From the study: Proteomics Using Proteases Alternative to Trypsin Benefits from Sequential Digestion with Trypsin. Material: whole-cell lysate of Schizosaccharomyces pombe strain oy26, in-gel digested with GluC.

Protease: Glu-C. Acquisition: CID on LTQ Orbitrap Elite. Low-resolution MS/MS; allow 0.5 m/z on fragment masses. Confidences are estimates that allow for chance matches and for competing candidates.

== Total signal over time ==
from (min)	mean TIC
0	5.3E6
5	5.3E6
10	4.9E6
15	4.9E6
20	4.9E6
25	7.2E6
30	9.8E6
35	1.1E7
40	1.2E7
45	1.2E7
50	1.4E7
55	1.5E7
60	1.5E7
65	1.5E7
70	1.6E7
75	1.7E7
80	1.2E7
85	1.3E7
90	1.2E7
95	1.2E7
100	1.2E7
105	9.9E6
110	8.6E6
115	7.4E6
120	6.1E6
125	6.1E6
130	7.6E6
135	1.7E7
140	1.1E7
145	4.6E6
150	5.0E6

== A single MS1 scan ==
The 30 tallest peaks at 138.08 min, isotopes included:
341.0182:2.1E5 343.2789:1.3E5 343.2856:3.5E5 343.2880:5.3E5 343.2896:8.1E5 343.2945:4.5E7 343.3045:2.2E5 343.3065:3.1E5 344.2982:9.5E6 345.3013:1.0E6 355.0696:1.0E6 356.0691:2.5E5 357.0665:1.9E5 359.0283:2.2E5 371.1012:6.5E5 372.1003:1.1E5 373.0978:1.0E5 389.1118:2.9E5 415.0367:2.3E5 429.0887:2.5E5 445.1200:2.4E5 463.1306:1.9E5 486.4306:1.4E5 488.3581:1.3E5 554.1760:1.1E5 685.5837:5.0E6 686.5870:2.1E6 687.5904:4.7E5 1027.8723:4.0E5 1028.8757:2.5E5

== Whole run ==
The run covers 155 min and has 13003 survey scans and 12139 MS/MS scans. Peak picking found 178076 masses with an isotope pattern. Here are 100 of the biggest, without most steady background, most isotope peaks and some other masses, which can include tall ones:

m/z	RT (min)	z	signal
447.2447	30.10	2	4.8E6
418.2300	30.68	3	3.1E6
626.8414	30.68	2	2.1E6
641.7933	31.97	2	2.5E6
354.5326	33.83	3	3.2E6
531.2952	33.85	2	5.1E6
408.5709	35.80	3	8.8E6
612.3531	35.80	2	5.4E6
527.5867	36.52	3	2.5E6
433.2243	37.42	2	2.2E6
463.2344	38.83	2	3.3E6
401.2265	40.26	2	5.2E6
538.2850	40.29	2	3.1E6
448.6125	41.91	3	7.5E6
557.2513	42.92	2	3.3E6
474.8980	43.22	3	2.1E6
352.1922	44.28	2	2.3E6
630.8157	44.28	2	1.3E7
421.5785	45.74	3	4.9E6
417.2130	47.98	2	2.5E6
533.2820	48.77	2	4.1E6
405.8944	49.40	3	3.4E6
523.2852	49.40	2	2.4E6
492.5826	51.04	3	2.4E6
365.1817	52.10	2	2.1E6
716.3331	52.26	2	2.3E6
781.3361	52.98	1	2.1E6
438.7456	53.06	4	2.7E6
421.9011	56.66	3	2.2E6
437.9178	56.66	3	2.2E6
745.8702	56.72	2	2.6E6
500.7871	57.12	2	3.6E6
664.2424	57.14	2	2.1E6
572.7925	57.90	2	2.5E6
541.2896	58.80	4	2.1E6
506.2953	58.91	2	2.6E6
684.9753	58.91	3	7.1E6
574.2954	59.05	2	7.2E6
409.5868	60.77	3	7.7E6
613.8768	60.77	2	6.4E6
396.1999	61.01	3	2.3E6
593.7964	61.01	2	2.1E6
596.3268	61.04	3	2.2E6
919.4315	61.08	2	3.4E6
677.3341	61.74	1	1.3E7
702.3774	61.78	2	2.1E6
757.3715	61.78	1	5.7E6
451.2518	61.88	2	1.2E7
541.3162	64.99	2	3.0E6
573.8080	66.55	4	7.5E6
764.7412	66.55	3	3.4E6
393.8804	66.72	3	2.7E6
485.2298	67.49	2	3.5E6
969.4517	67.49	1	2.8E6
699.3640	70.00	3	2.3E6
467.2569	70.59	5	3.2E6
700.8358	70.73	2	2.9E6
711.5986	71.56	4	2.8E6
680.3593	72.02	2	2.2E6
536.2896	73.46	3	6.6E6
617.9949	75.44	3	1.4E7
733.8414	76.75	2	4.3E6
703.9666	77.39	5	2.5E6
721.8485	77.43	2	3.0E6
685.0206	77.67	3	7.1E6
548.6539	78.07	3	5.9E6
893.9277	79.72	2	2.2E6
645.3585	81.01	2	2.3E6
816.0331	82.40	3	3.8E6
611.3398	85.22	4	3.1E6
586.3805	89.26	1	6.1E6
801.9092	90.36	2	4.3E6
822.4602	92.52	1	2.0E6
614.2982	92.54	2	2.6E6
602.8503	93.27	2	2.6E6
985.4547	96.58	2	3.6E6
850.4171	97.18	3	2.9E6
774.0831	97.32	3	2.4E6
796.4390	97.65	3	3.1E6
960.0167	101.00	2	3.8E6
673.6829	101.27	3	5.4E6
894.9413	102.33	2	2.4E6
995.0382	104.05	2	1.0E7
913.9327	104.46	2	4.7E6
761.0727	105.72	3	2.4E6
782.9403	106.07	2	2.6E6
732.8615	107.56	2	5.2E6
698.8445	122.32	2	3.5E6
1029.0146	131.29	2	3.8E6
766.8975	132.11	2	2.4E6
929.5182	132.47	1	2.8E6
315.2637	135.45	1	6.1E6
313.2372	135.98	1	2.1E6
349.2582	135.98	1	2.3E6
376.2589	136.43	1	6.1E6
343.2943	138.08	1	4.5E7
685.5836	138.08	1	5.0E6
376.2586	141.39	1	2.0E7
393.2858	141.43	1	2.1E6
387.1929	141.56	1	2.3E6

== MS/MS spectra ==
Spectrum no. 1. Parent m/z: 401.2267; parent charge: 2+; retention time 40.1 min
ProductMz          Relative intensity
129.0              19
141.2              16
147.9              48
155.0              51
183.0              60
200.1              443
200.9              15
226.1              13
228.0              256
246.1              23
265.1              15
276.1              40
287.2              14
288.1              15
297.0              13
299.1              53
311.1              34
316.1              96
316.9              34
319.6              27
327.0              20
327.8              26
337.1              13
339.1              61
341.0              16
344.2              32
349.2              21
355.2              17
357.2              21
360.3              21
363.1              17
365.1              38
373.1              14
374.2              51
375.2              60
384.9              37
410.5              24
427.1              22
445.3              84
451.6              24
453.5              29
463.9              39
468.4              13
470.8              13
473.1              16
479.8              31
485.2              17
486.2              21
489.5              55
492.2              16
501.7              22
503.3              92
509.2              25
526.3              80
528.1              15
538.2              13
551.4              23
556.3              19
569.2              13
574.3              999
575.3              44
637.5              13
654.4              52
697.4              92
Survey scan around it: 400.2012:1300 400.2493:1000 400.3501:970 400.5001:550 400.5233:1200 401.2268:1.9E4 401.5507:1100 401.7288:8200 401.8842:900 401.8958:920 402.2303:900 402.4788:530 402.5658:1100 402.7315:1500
Proposed peptide: NIAQVKE
Assignment confidence: 99%
Also possible: n/a
Ions assigned:
276.1 y2
375.2 y3
503.3 y4
574.3 y5
344.2 y6^2
228.0 b2
299.1 b3
427.1 b4
526.3 b5
654.4 b6
357.2 y3-H2O
486.2 y4-NH3
509.2 b5-NH3
200.1 a2
575.3 y5 isotope

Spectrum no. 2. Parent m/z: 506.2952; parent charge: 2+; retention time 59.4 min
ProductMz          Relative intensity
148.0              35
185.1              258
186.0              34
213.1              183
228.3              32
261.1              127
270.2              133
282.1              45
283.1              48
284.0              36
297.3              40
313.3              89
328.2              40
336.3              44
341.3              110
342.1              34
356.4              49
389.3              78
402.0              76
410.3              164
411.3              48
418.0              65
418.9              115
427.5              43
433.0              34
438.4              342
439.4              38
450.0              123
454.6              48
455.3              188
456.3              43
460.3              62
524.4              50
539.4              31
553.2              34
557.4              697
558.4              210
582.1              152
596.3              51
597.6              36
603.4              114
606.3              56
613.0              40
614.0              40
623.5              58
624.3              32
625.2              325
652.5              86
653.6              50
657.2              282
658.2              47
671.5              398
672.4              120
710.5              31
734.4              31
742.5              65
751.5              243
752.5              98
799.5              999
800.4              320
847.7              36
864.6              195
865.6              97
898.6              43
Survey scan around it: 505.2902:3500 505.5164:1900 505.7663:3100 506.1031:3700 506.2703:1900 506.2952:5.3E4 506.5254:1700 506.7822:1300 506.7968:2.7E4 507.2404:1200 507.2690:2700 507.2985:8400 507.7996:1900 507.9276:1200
Proposed peptide: IVGANPAKLE
Assignment confidence: 99%
Also possible: n/a
Ions assigned:
148.0 y1
261.1 y2
389.3 y3
460.3 y4
557.4 y5
671.5 y6
336.3 y6^2
742.5 y7
799.5 y8
898.6 y9
450.0 y9^2
213.1 b2
270.2 b3
341.3 b4
455.3 b5
623.5 b7
751.5 b8
864.6 b9
539.4 y5-H2O
606.3 b7-NH3
734.4 b8-NH3
185.1 a2
313.3 a4
456.3 b5 isotope
558.4 y5 isotope
672.4 y6 isotope
752.5 b8 isotope
800.4 y8 isotope
865.6 b9 isotope

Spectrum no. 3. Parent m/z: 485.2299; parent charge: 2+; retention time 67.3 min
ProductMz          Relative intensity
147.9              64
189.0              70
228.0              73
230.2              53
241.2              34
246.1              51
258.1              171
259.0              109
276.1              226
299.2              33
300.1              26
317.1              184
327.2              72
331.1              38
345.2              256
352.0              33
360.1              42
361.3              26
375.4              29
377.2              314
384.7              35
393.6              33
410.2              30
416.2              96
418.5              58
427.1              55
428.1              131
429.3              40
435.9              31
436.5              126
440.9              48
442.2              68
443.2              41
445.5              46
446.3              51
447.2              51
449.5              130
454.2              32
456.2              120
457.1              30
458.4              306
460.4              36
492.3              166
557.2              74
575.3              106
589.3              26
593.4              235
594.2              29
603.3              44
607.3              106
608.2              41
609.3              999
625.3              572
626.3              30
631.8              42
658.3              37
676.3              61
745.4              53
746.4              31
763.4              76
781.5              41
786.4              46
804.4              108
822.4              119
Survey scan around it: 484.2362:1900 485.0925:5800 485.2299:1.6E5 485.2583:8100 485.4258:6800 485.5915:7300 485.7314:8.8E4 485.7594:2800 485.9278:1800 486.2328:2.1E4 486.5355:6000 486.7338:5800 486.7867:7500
Proposed peptide: STGVFTTQE
Assignment confidence: 99%
Also possible: n/a
Ions assigned:
276.1 y2
377.2 y3
625.3 y5
189.0 b2
246.1 b3
345.2 b4
492.3 b5
593.4 b6
822.4 b8
258.1 y2-H2O
360.1 y3-NH3
607.3 y5-H2O
763.4 y7-H2O
327.2 b4-H2O
575.3 b6-H2O
676.3 b7-H2O
804.4 b8-H2O
317.1 a4
594.2 b6 isotope
626.3 y5 isotope

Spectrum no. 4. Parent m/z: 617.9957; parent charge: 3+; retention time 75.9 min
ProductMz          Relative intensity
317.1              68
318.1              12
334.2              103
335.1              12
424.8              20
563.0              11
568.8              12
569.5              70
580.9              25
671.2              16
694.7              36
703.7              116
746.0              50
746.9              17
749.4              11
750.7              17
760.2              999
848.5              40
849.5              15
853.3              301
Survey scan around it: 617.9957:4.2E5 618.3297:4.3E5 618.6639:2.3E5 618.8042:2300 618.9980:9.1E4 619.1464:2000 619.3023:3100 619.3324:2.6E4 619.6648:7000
Proposed peptide: TGIHRAIVPSGASTGIWE
Assignment confidence: 90%
Also possible: n/a
Ions assigned:
334.2 y2
848.5 b8
424.8 b8^2
580.9 b12^2
703.7 b15^2
760.2 b16^2
853.3 b17^2
849.5 b8 isotope

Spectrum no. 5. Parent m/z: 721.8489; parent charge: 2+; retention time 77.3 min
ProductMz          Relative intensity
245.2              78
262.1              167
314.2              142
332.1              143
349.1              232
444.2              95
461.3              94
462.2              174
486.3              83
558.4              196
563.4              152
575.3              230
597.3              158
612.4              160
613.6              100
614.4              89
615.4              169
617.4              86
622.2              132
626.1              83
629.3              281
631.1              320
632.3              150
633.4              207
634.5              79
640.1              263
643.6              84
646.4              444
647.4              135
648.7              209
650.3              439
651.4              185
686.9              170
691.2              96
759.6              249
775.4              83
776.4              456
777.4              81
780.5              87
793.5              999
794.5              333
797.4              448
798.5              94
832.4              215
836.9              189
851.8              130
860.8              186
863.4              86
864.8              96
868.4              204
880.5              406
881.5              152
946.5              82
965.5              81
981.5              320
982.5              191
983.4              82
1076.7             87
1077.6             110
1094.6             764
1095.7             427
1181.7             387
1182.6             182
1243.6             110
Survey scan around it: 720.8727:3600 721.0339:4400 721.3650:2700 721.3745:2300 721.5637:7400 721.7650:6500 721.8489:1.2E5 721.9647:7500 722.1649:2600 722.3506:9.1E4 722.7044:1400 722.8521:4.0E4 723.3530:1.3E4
Proposed peptide: AKNFNAFSTLSNE
Assignment confidence: 99%
Also possible: n/a
Ions assigned:
262.1 y2
349.1 y3
462.2 y4
563.4 y5
650.3 y6
797.4 y7
868.4 y8
982.5 y9
1243.6 y11
314.2 b3
461.3 b4
575.3 b5
646.4 b6
793.5 b7
880.5 b8
981.5 b9
1094.6 b10
1181.7 b11
245.2 y2-NH3
633.4 y6-NH3
558.4 b5-NH3
629.3 b6-NH3
775.4 b7-H2O
776.4 b7-NH3
863.4 b8-NH3
1076.7 b10-H2O
1077.6 b10-NH3
444.2 y4-H2O or b4-NH3
634.5 y6-NH3 isotope
647.4 b6 isotope
651.4 y6 isotope
777.4 b7-NH3 isotope
794.5 b7 isotope
798.5 y7 isotope
881.5 b8 isotope
983.4 y9 isotope
1095.7 b10 isotope
1182.6 b11 isotope

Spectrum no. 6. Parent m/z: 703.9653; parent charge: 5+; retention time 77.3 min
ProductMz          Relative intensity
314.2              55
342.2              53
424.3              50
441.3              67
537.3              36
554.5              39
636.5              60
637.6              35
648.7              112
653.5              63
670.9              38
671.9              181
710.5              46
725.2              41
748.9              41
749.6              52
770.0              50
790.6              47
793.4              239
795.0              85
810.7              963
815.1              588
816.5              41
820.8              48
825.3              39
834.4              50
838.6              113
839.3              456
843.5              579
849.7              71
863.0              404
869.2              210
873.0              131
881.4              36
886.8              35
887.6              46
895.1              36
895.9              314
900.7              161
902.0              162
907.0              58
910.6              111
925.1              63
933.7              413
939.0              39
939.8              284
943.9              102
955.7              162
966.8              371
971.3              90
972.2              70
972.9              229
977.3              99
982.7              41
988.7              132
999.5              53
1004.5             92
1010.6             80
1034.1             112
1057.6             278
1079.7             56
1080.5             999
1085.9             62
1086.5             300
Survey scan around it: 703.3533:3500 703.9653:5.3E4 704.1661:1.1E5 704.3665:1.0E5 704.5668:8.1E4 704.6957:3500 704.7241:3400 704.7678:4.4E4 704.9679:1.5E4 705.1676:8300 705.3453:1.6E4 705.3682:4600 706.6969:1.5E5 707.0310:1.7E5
Proposed peptide: AGNVVIVGGGDTATVAKKYGKEDALSHVSTGGGASLE
Assignment confidence: 60%
Also possible: n/a
Ions assigned:
939.8 y19^2
342.2 b4
441.3 b5
653.5 b7
710.5 b8
424.3 b5-NH3
537.3 b6-NH3

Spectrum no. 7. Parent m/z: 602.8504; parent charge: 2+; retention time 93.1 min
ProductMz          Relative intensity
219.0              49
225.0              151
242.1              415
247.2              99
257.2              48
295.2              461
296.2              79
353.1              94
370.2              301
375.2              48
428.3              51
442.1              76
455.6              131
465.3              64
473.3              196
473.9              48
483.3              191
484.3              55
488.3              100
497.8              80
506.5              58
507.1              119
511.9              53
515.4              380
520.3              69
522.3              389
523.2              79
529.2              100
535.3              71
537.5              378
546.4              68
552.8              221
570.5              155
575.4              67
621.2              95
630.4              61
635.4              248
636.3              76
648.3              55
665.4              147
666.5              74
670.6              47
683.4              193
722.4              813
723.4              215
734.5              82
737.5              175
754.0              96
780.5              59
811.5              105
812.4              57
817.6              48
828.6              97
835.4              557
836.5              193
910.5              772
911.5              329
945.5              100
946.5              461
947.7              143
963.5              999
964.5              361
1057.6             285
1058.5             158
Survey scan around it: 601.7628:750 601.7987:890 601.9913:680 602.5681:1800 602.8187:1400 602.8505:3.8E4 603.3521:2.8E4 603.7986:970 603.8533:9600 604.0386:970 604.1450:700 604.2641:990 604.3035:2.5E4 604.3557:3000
Proposed peptide: IQQLSLKVFE
Assignment confidence: 99%
Also possible: n/a
Ions assigned:
295.2 y2
522.3 y4
635.4 y5
722.4 y6
835.4 y7
963.5 y8
546.4 y9^2
242.1 b2
370.2 b3
483.3 b4
683.4 b6
811.5 b7
910.5 b8
1057.6 b9
817.6 y7-H2O
945.5 y8-H2O
946.5 y8-NH3
473.3 y8-H2O^2
225.0 b2-NH3
353.1 b3-NH3
465.3 b4-H2O
665.4 b6-H2O
484.3 b4 isotope
523.2 y4 isotope
636.3 y5 isotope
666.5 b6-H2O isotope
723.4 y6 isotope
812.4 b7 isotope
836.5 y7 isotope
911.5 b8 isotope
947.7 y8-NH3 isotope
964.5 y8 isotope
1058.5 b9 isotope

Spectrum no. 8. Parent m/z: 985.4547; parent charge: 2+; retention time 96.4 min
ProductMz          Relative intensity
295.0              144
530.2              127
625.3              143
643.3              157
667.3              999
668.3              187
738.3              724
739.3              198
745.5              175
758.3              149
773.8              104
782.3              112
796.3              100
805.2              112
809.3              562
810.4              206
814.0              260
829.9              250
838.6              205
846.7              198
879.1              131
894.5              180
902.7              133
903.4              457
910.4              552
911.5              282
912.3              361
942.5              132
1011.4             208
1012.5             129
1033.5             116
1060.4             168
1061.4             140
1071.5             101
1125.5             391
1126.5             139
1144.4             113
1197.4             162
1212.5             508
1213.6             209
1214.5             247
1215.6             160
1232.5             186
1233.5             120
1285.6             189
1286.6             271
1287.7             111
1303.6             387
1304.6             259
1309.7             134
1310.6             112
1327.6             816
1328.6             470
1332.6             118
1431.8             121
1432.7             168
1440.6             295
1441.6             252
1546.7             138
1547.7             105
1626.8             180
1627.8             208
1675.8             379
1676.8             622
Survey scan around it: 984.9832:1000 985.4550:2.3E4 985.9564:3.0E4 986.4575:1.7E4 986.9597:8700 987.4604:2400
Proposed peptide: TIEWLDSNTTAAKDEFE
Assignment confidence: 99%
Also possible: n/a
Ions assigned:
295.0 y2
667.3 y5
738.3 y6
809.3 y7
910.4 y8
1011.4 y9
1125.5 y10
1212.5 y11
1327.6 y12
1440.6 y13
1626.8 y14
814.0 y14^2
530.2 b4
643.3 b5
758.3 b6
1060.4 b9
1232.5 b11
1303.6 b12
1431.8 b13
1546.7 b14
1675.8 b15
838.6 b15^2
625.3 b5-H2O
942.5 b8-NH3
1144.4 b10-NH3
1214.5 b11-H2O
1285.6 b12-H2O
1286.6 b12-NH3
668.3 y5 isotope
739.3 y6 isotope
810.4 y7 isotope
911.5 y8 isotope
1012.5 y9 isotope
1061.4 b9 isotope
1126.5 y10 isotope
1213.6 y11 isotope
1215.6 b11-H2O isotope
1233.5 b11 isotope
1287.7 b12-NH3 isotope
1304.6 b12 isotope
1328.6 y12 isotope
1441.6 y13 isotope
1547.7 b14 isotope
1627.8 y14 isotope

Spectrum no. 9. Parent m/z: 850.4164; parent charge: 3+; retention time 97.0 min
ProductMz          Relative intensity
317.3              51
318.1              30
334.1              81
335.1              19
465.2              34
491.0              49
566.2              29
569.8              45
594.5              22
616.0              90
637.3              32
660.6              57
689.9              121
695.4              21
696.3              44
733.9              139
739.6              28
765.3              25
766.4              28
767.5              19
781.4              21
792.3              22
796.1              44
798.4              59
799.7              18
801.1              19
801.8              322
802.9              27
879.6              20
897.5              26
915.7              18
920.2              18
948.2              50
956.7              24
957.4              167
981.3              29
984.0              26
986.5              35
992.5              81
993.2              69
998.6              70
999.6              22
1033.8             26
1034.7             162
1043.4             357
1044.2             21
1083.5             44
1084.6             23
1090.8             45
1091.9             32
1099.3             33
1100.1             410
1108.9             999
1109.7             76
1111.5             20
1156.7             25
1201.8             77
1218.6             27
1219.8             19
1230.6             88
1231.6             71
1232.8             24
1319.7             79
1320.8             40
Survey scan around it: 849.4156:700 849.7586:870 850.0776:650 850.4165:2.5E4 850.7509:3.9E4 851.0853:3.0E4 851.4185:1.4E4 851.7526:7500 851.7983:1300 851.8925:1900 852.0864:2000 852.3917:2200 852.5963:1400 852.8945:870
Proposed peptide: TQVNQNITVTGYPGDKPVATMWE
Assignment confidence: 98%
Also possible: n/a
Ions assigned:
334.1 y2
465.2 y3
566.2 y4
637.3 y5
1230.6 y11
616.0 y11^2
798.4 b7
998.6 b9
1156.7 b11
1319.7 b12
957.4 b18^2
992.5 b19^2
1043.4 b20^2
1108.9 b21^2
1201.8 b22^2
569.8 b11-H2O^2
999.6 b9 isotope
1231.6 y11 isotope
1320.8 b12 isotope

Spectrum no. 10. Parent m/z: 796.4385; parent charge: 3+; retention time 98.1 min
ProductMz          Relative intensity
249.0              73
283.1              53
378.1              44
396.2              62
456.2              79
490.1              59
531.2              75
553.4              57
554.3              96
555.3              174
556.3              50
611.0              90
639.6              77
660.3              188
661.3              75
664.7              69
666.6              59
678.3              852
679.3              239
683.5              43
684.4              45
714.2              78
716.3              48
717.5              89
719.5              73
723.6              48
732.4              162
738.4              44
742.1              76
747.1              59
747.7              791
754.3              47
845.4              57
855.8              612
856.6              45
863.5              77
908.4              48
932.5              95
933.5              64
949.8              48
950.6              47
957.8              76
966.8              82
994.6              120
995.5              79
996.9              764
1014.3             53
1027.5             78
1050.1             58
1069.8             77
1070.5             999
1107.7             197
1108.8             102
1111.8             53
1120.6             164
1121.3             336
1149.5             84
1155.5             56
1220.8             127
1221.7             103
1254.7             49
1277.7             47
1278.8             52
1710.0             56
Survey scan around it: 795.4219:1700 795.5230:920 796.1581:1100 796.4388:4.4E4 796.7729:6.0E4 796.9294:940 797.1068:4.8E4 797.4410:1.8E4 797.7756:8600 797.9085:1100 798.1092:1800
Proposed peptide: SAIALVKPTILLGC(+57.02)SGQPGKFTE
Assignment confidence: 99%
Also possible: n/a
Ions assigned:
249.0 y2
396.2 y3
678.3 y6
966.8 y18^2
456.2 b5
555.3 b6
683.5 b7
994.6 b10
1107.7 b11
554.3 b11^2
1220.8 b12
611.0 b12^2
1277.7 b13
639.6 b13^2
719.5 b14^2
1710.0 b17
855.8 b17^2
996.9 b20^2
1070.5 b21^2
1120.6 b22^2
747.7 b22^3
378.1 y3-H2O
660.3 y6-H2O
845.4 y8-H2O
1149.5 y11-H2O
932.5 b19^2 or y9-H2O
556.3 b6 isotope
679.3 y6 isotope
995.5 b10 isotope
1108.8 b11 isotope
1221.7 b12 isotope

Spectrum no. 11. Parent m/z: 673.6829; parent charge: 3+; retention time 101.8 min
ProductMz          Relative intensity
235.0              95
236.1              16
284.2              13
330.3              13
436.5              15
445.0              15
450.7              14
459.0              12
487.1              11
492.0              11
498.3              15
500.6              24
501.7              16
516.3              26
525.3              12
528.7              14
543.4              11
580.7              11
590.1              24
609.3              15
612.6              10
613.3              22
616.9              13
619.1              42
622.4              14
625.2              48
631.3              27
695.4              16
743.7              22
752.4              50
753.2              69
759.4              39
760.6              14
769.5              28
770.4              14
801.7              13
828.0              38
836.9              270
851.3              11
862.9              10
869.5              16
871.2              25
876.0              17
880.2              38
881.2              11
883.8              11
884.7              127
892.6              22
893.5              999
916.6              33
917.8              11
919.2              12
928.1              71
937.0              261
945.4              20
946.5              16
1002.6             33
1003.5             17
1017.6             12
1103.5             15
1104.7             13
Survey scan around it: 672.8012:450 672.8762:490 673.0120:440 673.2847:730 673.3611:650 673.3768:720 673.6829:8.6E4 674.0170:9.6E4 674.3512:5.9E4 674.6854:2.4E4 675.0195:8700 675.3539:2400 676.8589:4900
Proposed peptide: WNKLNLFTGWKDPALSE
Assignment confidence: 99%
Also possible: n/a
Ions assigned:
235.0 y2
516.3 y5
631.3 y6
759.4 y7
945.4 y8
1002.6 y9
769.5 b6
916.6 b7
836.9 b14^2
893.5 b15^2
613.3 y6-H2O
884.7 b15-NH3^2
760.6 y7 isotope
770.4 b6 isotope
917.8 b7 isotope
946.5 y8 isotope
1003.5 y9 isotope

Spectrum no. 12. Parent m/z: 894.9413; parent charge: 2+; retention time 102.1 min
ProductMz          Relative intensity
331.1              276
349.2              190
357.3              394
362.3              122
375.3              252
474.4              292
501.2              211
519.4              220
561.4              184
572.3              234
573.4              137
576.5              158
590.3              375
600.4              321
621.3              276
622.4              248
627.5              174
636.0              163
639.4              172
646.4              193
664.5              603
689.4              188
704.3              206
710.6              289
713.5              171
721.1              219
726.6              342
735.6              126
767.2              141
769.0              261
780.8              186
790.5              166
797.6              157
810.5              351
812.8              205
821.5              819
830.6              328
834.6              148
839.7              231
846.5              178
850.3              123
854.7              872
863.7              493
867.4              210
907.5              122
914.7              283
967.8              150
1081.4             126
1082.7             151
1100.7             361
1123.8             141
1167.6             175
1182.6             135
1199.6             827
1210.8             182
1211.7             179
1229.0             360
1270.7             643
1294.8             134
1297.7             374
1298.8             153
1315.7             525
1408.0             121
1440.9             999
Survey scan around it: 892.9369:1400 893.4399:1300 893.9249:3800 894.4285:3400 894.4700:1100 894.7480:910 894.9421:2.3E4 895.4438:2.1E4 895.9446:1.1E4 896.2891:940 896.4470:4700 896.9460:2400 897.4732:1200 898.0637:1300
Proposed peptide: (+42.01)-SSSAVSPKQWVAGLNSE
Assignment confidence: 99%
Also possible: n/a
Ions assigned:
349.2 y3
519.4 y5
590.3 y6
689.4 y7
1229.0 y11
1315.7 y12
830.6 y16^2
375.3 b4
474.4 b5
561.4 b6
914.7 b9
1100.7 b10
1199.6 b11
600.4 b11^2
1270.7 b12
664.5 b13^2
1440.9 b14
721.1 b14^2
1210.8 y11-H2O
357.3 b4-H2O
1082.7 b10-H2O
1182.6 b11-NH3
821.5 b16^2 or y16-H2O^2

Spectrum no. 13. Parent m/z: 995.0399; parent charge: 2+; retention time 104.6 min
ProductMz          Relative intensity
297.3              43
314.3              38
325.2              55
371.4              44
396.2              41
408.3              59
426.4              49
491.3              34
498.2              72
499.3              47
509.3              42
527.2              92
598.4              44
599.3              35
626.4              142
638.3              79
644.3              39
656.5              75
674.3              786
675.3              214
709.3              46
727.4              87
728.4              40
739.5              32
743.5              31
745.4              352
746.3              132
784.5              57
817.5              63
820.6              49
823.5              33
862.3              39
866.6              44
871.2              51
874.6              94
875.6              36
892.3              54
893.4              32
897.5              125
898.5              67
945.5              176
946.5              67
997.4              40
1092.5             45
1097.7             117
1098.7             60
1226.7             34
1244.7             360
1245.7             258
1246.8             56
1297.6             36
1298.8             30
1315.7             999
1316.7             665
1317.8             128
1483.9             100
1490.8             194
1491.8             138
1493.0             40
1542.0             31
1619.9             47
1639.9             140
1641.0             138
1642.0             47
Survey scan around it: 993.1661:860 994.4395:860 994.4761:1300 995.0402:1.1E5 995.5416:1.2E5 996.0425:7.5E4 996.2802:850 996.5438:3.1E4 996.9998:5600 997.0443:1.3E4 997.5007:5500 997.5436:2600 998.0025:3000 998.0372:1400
Proposed peptide: TGVIKPGMIVTFAPAGVTTE
Assignment confidence: 99%
Also possible: n/a
Ions assigned:
674.3 y7
745.4 y8
892.3 y9
1092.5 y11
1490.8 y15
866.6 y17^2
371.4 b4
784.5 b8
897.5 b9
1097.7 b11
1244.7 b12
1315.7 b13
1483.9 b15
1639.9 b17
727.4 y8-H2O
1226.7 b12-H2O
675.3 y7 isotope
746.3 y8 isotope
893.4 y9 isotope
898.5 b9 isotope
1098.7 b11 isotope
1245.7 b12 isotope
1316.7 b13 isotope
1491.8 y15 isotope
1641.0 b17 isotope

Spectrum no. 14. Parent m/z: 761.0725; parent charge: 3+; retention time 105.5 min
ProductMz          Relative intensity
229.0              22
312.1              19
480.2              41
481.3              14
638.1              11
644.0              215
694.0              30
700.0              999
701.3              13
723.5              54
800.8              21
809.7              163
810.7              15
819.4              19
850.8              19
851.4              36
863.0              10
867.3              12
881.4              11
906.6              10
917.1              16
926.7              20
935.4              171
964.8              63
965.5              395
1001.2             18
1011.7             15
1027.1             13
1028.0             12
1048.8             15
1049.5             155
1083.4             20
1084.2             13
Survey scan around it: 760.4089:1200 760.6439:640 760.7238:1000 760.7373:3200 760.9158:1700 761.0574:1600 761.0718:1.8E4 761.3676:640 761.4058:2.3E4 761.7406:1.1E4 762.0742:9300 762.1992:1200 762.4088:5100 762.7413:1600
Proposed peptide: LAPAPVDPSVHKWFYISGSPL
Assignment confidence: 90%
Also possible: n/a
Ions assigned:
229.0 y2
809.7 y14^2
965.5 y17^2
644.0 y17^3
1049.5 y19^2
723.5 y20^3
700.0 b13^2 or y19^3

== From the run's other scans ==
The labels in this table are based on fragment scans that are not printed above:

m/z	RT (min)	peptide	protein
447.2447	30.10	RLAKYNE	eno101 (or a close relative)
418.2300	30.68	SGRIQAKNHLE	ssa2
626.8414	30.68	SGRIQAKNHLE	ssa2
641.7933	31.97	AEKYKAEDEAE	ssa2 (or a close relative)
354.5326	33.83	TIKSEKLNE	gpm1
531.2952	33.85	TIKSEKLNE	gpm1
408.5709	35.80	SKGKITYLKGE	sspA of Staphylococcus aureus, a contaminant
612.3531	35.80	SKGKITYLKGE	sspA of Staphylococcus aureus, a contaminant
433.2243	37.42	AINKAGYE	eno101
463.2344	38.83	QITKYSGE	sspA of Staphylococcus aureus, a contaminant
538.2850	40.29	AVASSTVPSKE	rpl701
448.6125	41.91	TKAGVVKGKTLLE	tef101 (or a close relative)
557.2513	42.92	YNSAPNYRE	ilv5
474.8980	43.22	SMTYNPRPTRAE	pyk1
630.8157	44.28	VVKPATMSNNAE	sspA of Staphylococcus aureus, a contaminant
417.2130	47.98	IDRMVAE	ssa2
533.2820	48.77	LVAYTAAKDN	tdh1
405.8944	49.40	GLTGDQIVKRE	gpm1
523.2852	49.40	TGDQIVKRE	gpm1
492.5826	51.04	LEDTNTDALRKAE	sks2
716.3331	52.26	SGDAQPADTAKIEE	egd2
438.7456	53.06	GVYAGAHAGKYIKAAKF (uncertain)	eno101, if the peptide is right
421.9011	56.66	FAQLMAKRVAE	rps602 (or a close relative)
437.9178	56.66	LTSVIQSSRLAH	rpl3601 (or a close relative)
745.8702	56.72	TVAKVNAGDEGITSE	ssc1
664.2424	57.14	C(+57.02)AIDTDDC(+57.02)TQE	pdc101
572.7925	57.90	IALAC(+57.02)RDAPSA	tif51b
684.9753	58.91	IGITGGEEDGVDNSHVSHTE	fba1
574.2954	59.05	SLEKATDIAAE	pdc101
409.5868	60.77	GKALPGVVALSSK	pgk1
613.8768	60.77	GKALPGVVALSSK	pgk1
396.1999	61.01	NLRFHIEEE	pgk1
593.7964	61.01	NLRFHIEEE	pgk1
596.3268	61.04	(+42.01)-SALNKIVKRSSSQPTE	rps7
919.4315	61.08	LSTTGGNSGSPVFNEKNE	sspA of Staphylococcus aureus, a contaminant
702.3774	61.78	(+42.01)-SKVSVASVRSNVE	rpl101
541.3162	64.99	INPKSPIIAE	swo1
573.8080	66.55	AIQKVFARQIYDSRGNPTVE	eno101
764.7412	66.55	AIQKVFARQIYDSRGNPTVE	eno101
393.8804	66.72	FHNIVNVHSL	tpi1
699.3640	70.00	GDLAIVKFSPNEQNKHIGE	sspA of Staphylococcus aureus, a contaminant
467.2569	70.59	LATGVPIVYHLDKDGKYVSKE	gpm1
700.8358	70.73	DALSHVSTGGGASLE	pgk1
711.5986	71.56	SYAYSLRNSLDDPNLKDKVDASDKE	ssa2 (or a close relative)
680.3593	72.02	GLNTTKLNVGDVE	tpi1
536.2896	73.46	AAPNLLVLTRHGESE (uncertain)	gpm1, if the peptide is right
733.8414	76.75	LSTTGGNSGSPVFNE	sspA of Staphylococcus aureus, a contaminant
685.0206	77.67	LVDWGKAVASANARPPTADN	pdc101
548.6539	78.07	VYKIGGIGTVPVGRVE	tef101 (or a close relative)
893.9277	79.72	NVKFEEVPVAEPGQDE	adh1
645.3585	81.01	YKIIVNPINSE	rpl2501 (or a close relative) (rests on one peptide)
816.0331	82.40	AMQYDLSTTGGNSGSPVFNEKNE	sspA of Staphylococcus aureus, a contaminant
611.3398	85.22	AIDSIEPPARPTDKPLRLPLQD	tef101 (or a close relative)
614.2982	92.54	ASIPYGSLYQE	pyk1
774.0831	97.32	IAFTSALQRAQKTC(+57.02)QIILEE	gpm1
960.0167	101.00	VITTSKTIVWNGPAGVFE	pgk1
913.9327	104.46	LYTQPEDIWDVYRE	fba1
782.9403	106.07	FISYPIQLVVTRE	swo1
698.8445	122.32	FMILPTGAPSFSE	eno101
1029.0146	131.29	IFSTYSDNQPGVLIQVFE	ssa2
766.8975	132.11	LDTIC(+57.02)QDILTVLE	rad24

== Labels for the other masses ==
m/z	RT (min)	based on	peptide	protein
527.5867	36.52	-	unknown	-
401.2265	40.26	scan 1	NIAQVKE	fba1
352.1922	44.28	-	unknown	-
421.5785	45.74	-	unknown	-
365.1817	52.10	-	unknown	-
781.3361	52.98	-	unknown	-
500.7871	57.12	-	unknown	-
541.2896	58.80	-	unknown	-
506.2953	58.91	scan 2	IVGANPAKLE	trx1
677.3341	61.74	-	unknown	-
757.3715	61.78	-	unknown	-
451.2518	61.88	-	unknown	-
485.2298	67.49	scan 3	STGVFTTQE	tdh1
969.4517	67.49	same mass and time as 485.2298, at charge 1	STGVFTTQE	tdh1
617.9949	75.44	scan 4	TGIHRAIVPSGASTGIWE	eno101
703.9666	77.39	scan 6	AGNVVIVGGGDTATVAKKYGKEDALSHVSTGGGASLE (uncertain)	pgk1, if the peptide is right
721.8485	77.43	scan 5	AKNFNAFSTLSNE	rpl13
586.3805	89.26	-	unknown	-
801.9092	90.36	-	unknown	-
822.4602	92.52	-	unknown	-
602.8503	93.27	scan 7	IQQLSLKVFE	ssc1
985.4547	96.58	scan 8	TIEWLDSNTTAAKDEFE	ssa2
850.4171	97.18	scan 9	TQVNQNITVTGYPGDKPVATMWE	sspA of Staphylococcus aureus, a contaminant
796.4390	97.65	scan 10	SAIALVKPTILLGC(+57.02)SGQPGKFTE	mae2
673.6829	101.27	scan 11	WNKLNLFTGWKDPALSE	gpm1
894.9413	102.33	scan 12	(+42.01)-SSSAVSPKQWVAGLNSE	pyk1
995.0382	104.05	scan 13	TGVIKPGMIVTFAPAGVTTE	tef101 (or a close relative)
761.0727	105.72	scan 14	LAPAPVDPSVHKWFYISGSPL	ppa1
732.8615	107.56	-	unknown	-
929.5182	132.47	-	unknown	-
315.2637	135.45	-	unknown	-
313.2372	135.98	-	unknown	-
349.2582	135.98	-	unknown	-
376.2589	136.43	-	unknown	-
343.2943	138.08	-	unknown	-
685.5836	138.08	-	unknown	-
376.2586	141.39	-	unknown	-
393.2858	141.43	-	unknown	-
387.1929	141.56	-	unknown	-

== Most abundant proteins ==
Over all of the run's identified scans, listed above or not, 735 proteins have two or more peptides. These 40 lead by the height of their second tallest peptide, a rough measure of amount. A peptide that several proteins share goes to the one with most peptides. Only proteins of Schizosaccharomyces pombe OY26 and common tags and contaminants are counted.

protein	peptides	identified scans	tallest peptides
Glutamyl endopeptidase (sspA, P0C1U8, Staphylococcus aureus), a common contaminant	31	119	1.3E7 8.8E6 4.3E6
Elongation factor 1-alpha-A (tef101, P0CT53) (or a close relative)	36	80	1.0E7 7.5E6 5.9E6
Probable pyruvate decarboxylase Pdc101 (pdc101, Q92345)	45	78	7.2E6 7.1E6 2.1E6
Phosphoglycerate mutase (gpm1, P36623)	39	96	6.6E6 5.4E6 5.1E6
Fructose-bisphosphate aldolase (fba1, P36580)	30	75	7.1E6 5.2E6 4.7E6
Enolase 1-1 (eno101, P40370)	34	88	1.4E7 4.8E6 3.5E6
Phosphoglycerate kinase (pgk1, O60101)	33	84	7.7E6 3.8E6 2.9E6
Probable heat shock protein ssa2 (ssa2, O59855)	38	97	3.8E6 3.6E6 3.1E6
Glyceraldehyde-3-phosphate dehydrogenase 1 (tdh1, P78958)	44	60	4.1E6 3.5E6 1.1E6
Heat shock protein 90 homolog (swo1, P41887)	50	75	3.0E6 2.6E6 1.3E6
Iron-sulfur cluster biogenesis chaperone, mitochondrial (ssc1, P22774)	30	46	2.6E6 2.6E6 9.7E5
Pyruvate kinase (pyk1, Q10208)	25	40	2.6E6 2.4E6 2.1E6
Triosephosphate isomerase (tpi1, P07669)	18	42	2.7E6 2.2E6 1.5E6
Elongation factor 3 (tef3, O94489)	49	83	2.0E6 1.9E6 1.7E6
Nascent polypeptide-associated complex subunit alpha (egd2, P87147)	16	24	2.3E6 1.8E6 1.1E6
Ribosome-associated molecular chaperone sks2 (sks2, Q10284)	31	57	2.4E6 1.7E6 8.2E5
NAD-dependent malic enzyme (mae2, P40375)	16	34	3.1E6 1.7E6 3.3E5
Probable ketol-acid reductoisomerase, mitochondrial (ilv5, P78827)	13	23	3.3E6 1.7E6 1.4E6
Heat shock protein 60, mitochondrial (hsp60, Q09864)	34	52	1.6E6 1.5E6 6.0E5
Small ribosomal subunit protein eS7 (rps7, Q10101)	7	12	2.2E6 1.5E6 4.3E5
Thioredoxin-1 (trx1, O14463)	8	14	2.6E6 1.4E6 2.5E5
Alcohol dehydrogenase (adh1, P00332)	19	33	2.2E6 1.3E6 1.1E6
Small ribosomal subunit protein eS12A (rps1201, O14062)	11	18	2.0E6 1.3E6 5.8E5
Acid phosphatase (pho1, P08091)	9	15	1.4E6 1.2E6 7.7E5
Large ribosomal subunit protein uL11A (rpl1201, P0CT83)	5	11	1.6E6 1.2E6 3.6E5
Actin (act1, P10989)	28	39	2.0E6 1.1E6 9.0E5
Small ribosomal subunit protein eS1B (rps102, O94438)	10	14	1.2E6 1.1E6 7.4E5
Checkpoint signal transducer rad24 (rad24, P42656)	21	27	2.4E6 1.0E6 9.4E5
Glycerol-3-phosphate dehydrogenase [NAD(+)] 1 (gpd1, P21696)	13	23	1.7E6 1.0E6 5.2E5
Large ribosomal subunit protein P1B (rpp102, P17477)	8	9	1.5E6 9.9E5 7.3E4
Cell wall protein ecm33 (ecm33, O13960)	3	4	1.2E6 9.8E5 3.9E4
Elongation factor 1-beta (tef5, O74173)	15	24	1.2E6 9.6E5 5.3E5
Large ribosomal subunit protein eL36A (rpl3601, Q92365) (or a close relative)	4	9	2.2E6 9.6E5 4.9E4
Probable serine hydroxymethyltransferase, cytosolic (SPAC24C9.12c, O13972)	17	21	9.7E5 9.4E5 3.2E5
Large ribosomal subunit protein P2A (rpp201, P08094)	13	17	9.5E5 9.3E5 6.6E5
Large ribosomal subunit protein uL30C (rpl701, O60143)	13	21	3.1E6 9.2E5 4.0E5
Elongation factor 2 (eft201, O14460)	30	37	1.4E6 9.1E5 7.3E5
Eukaryotic translation initiation factor 5A-2 (tif51b, Q9UST4)	2	4	2.5E6 8.8E5
Eukaryotic translation initiation factor 5A-1 (tif51a, P56289)	14	20	1.5E6 8.6E5 5.4E5
Ribosome-associated protein oga1 (oga1, O42914)	21	35	1.7E6 8.5E5 8.4E5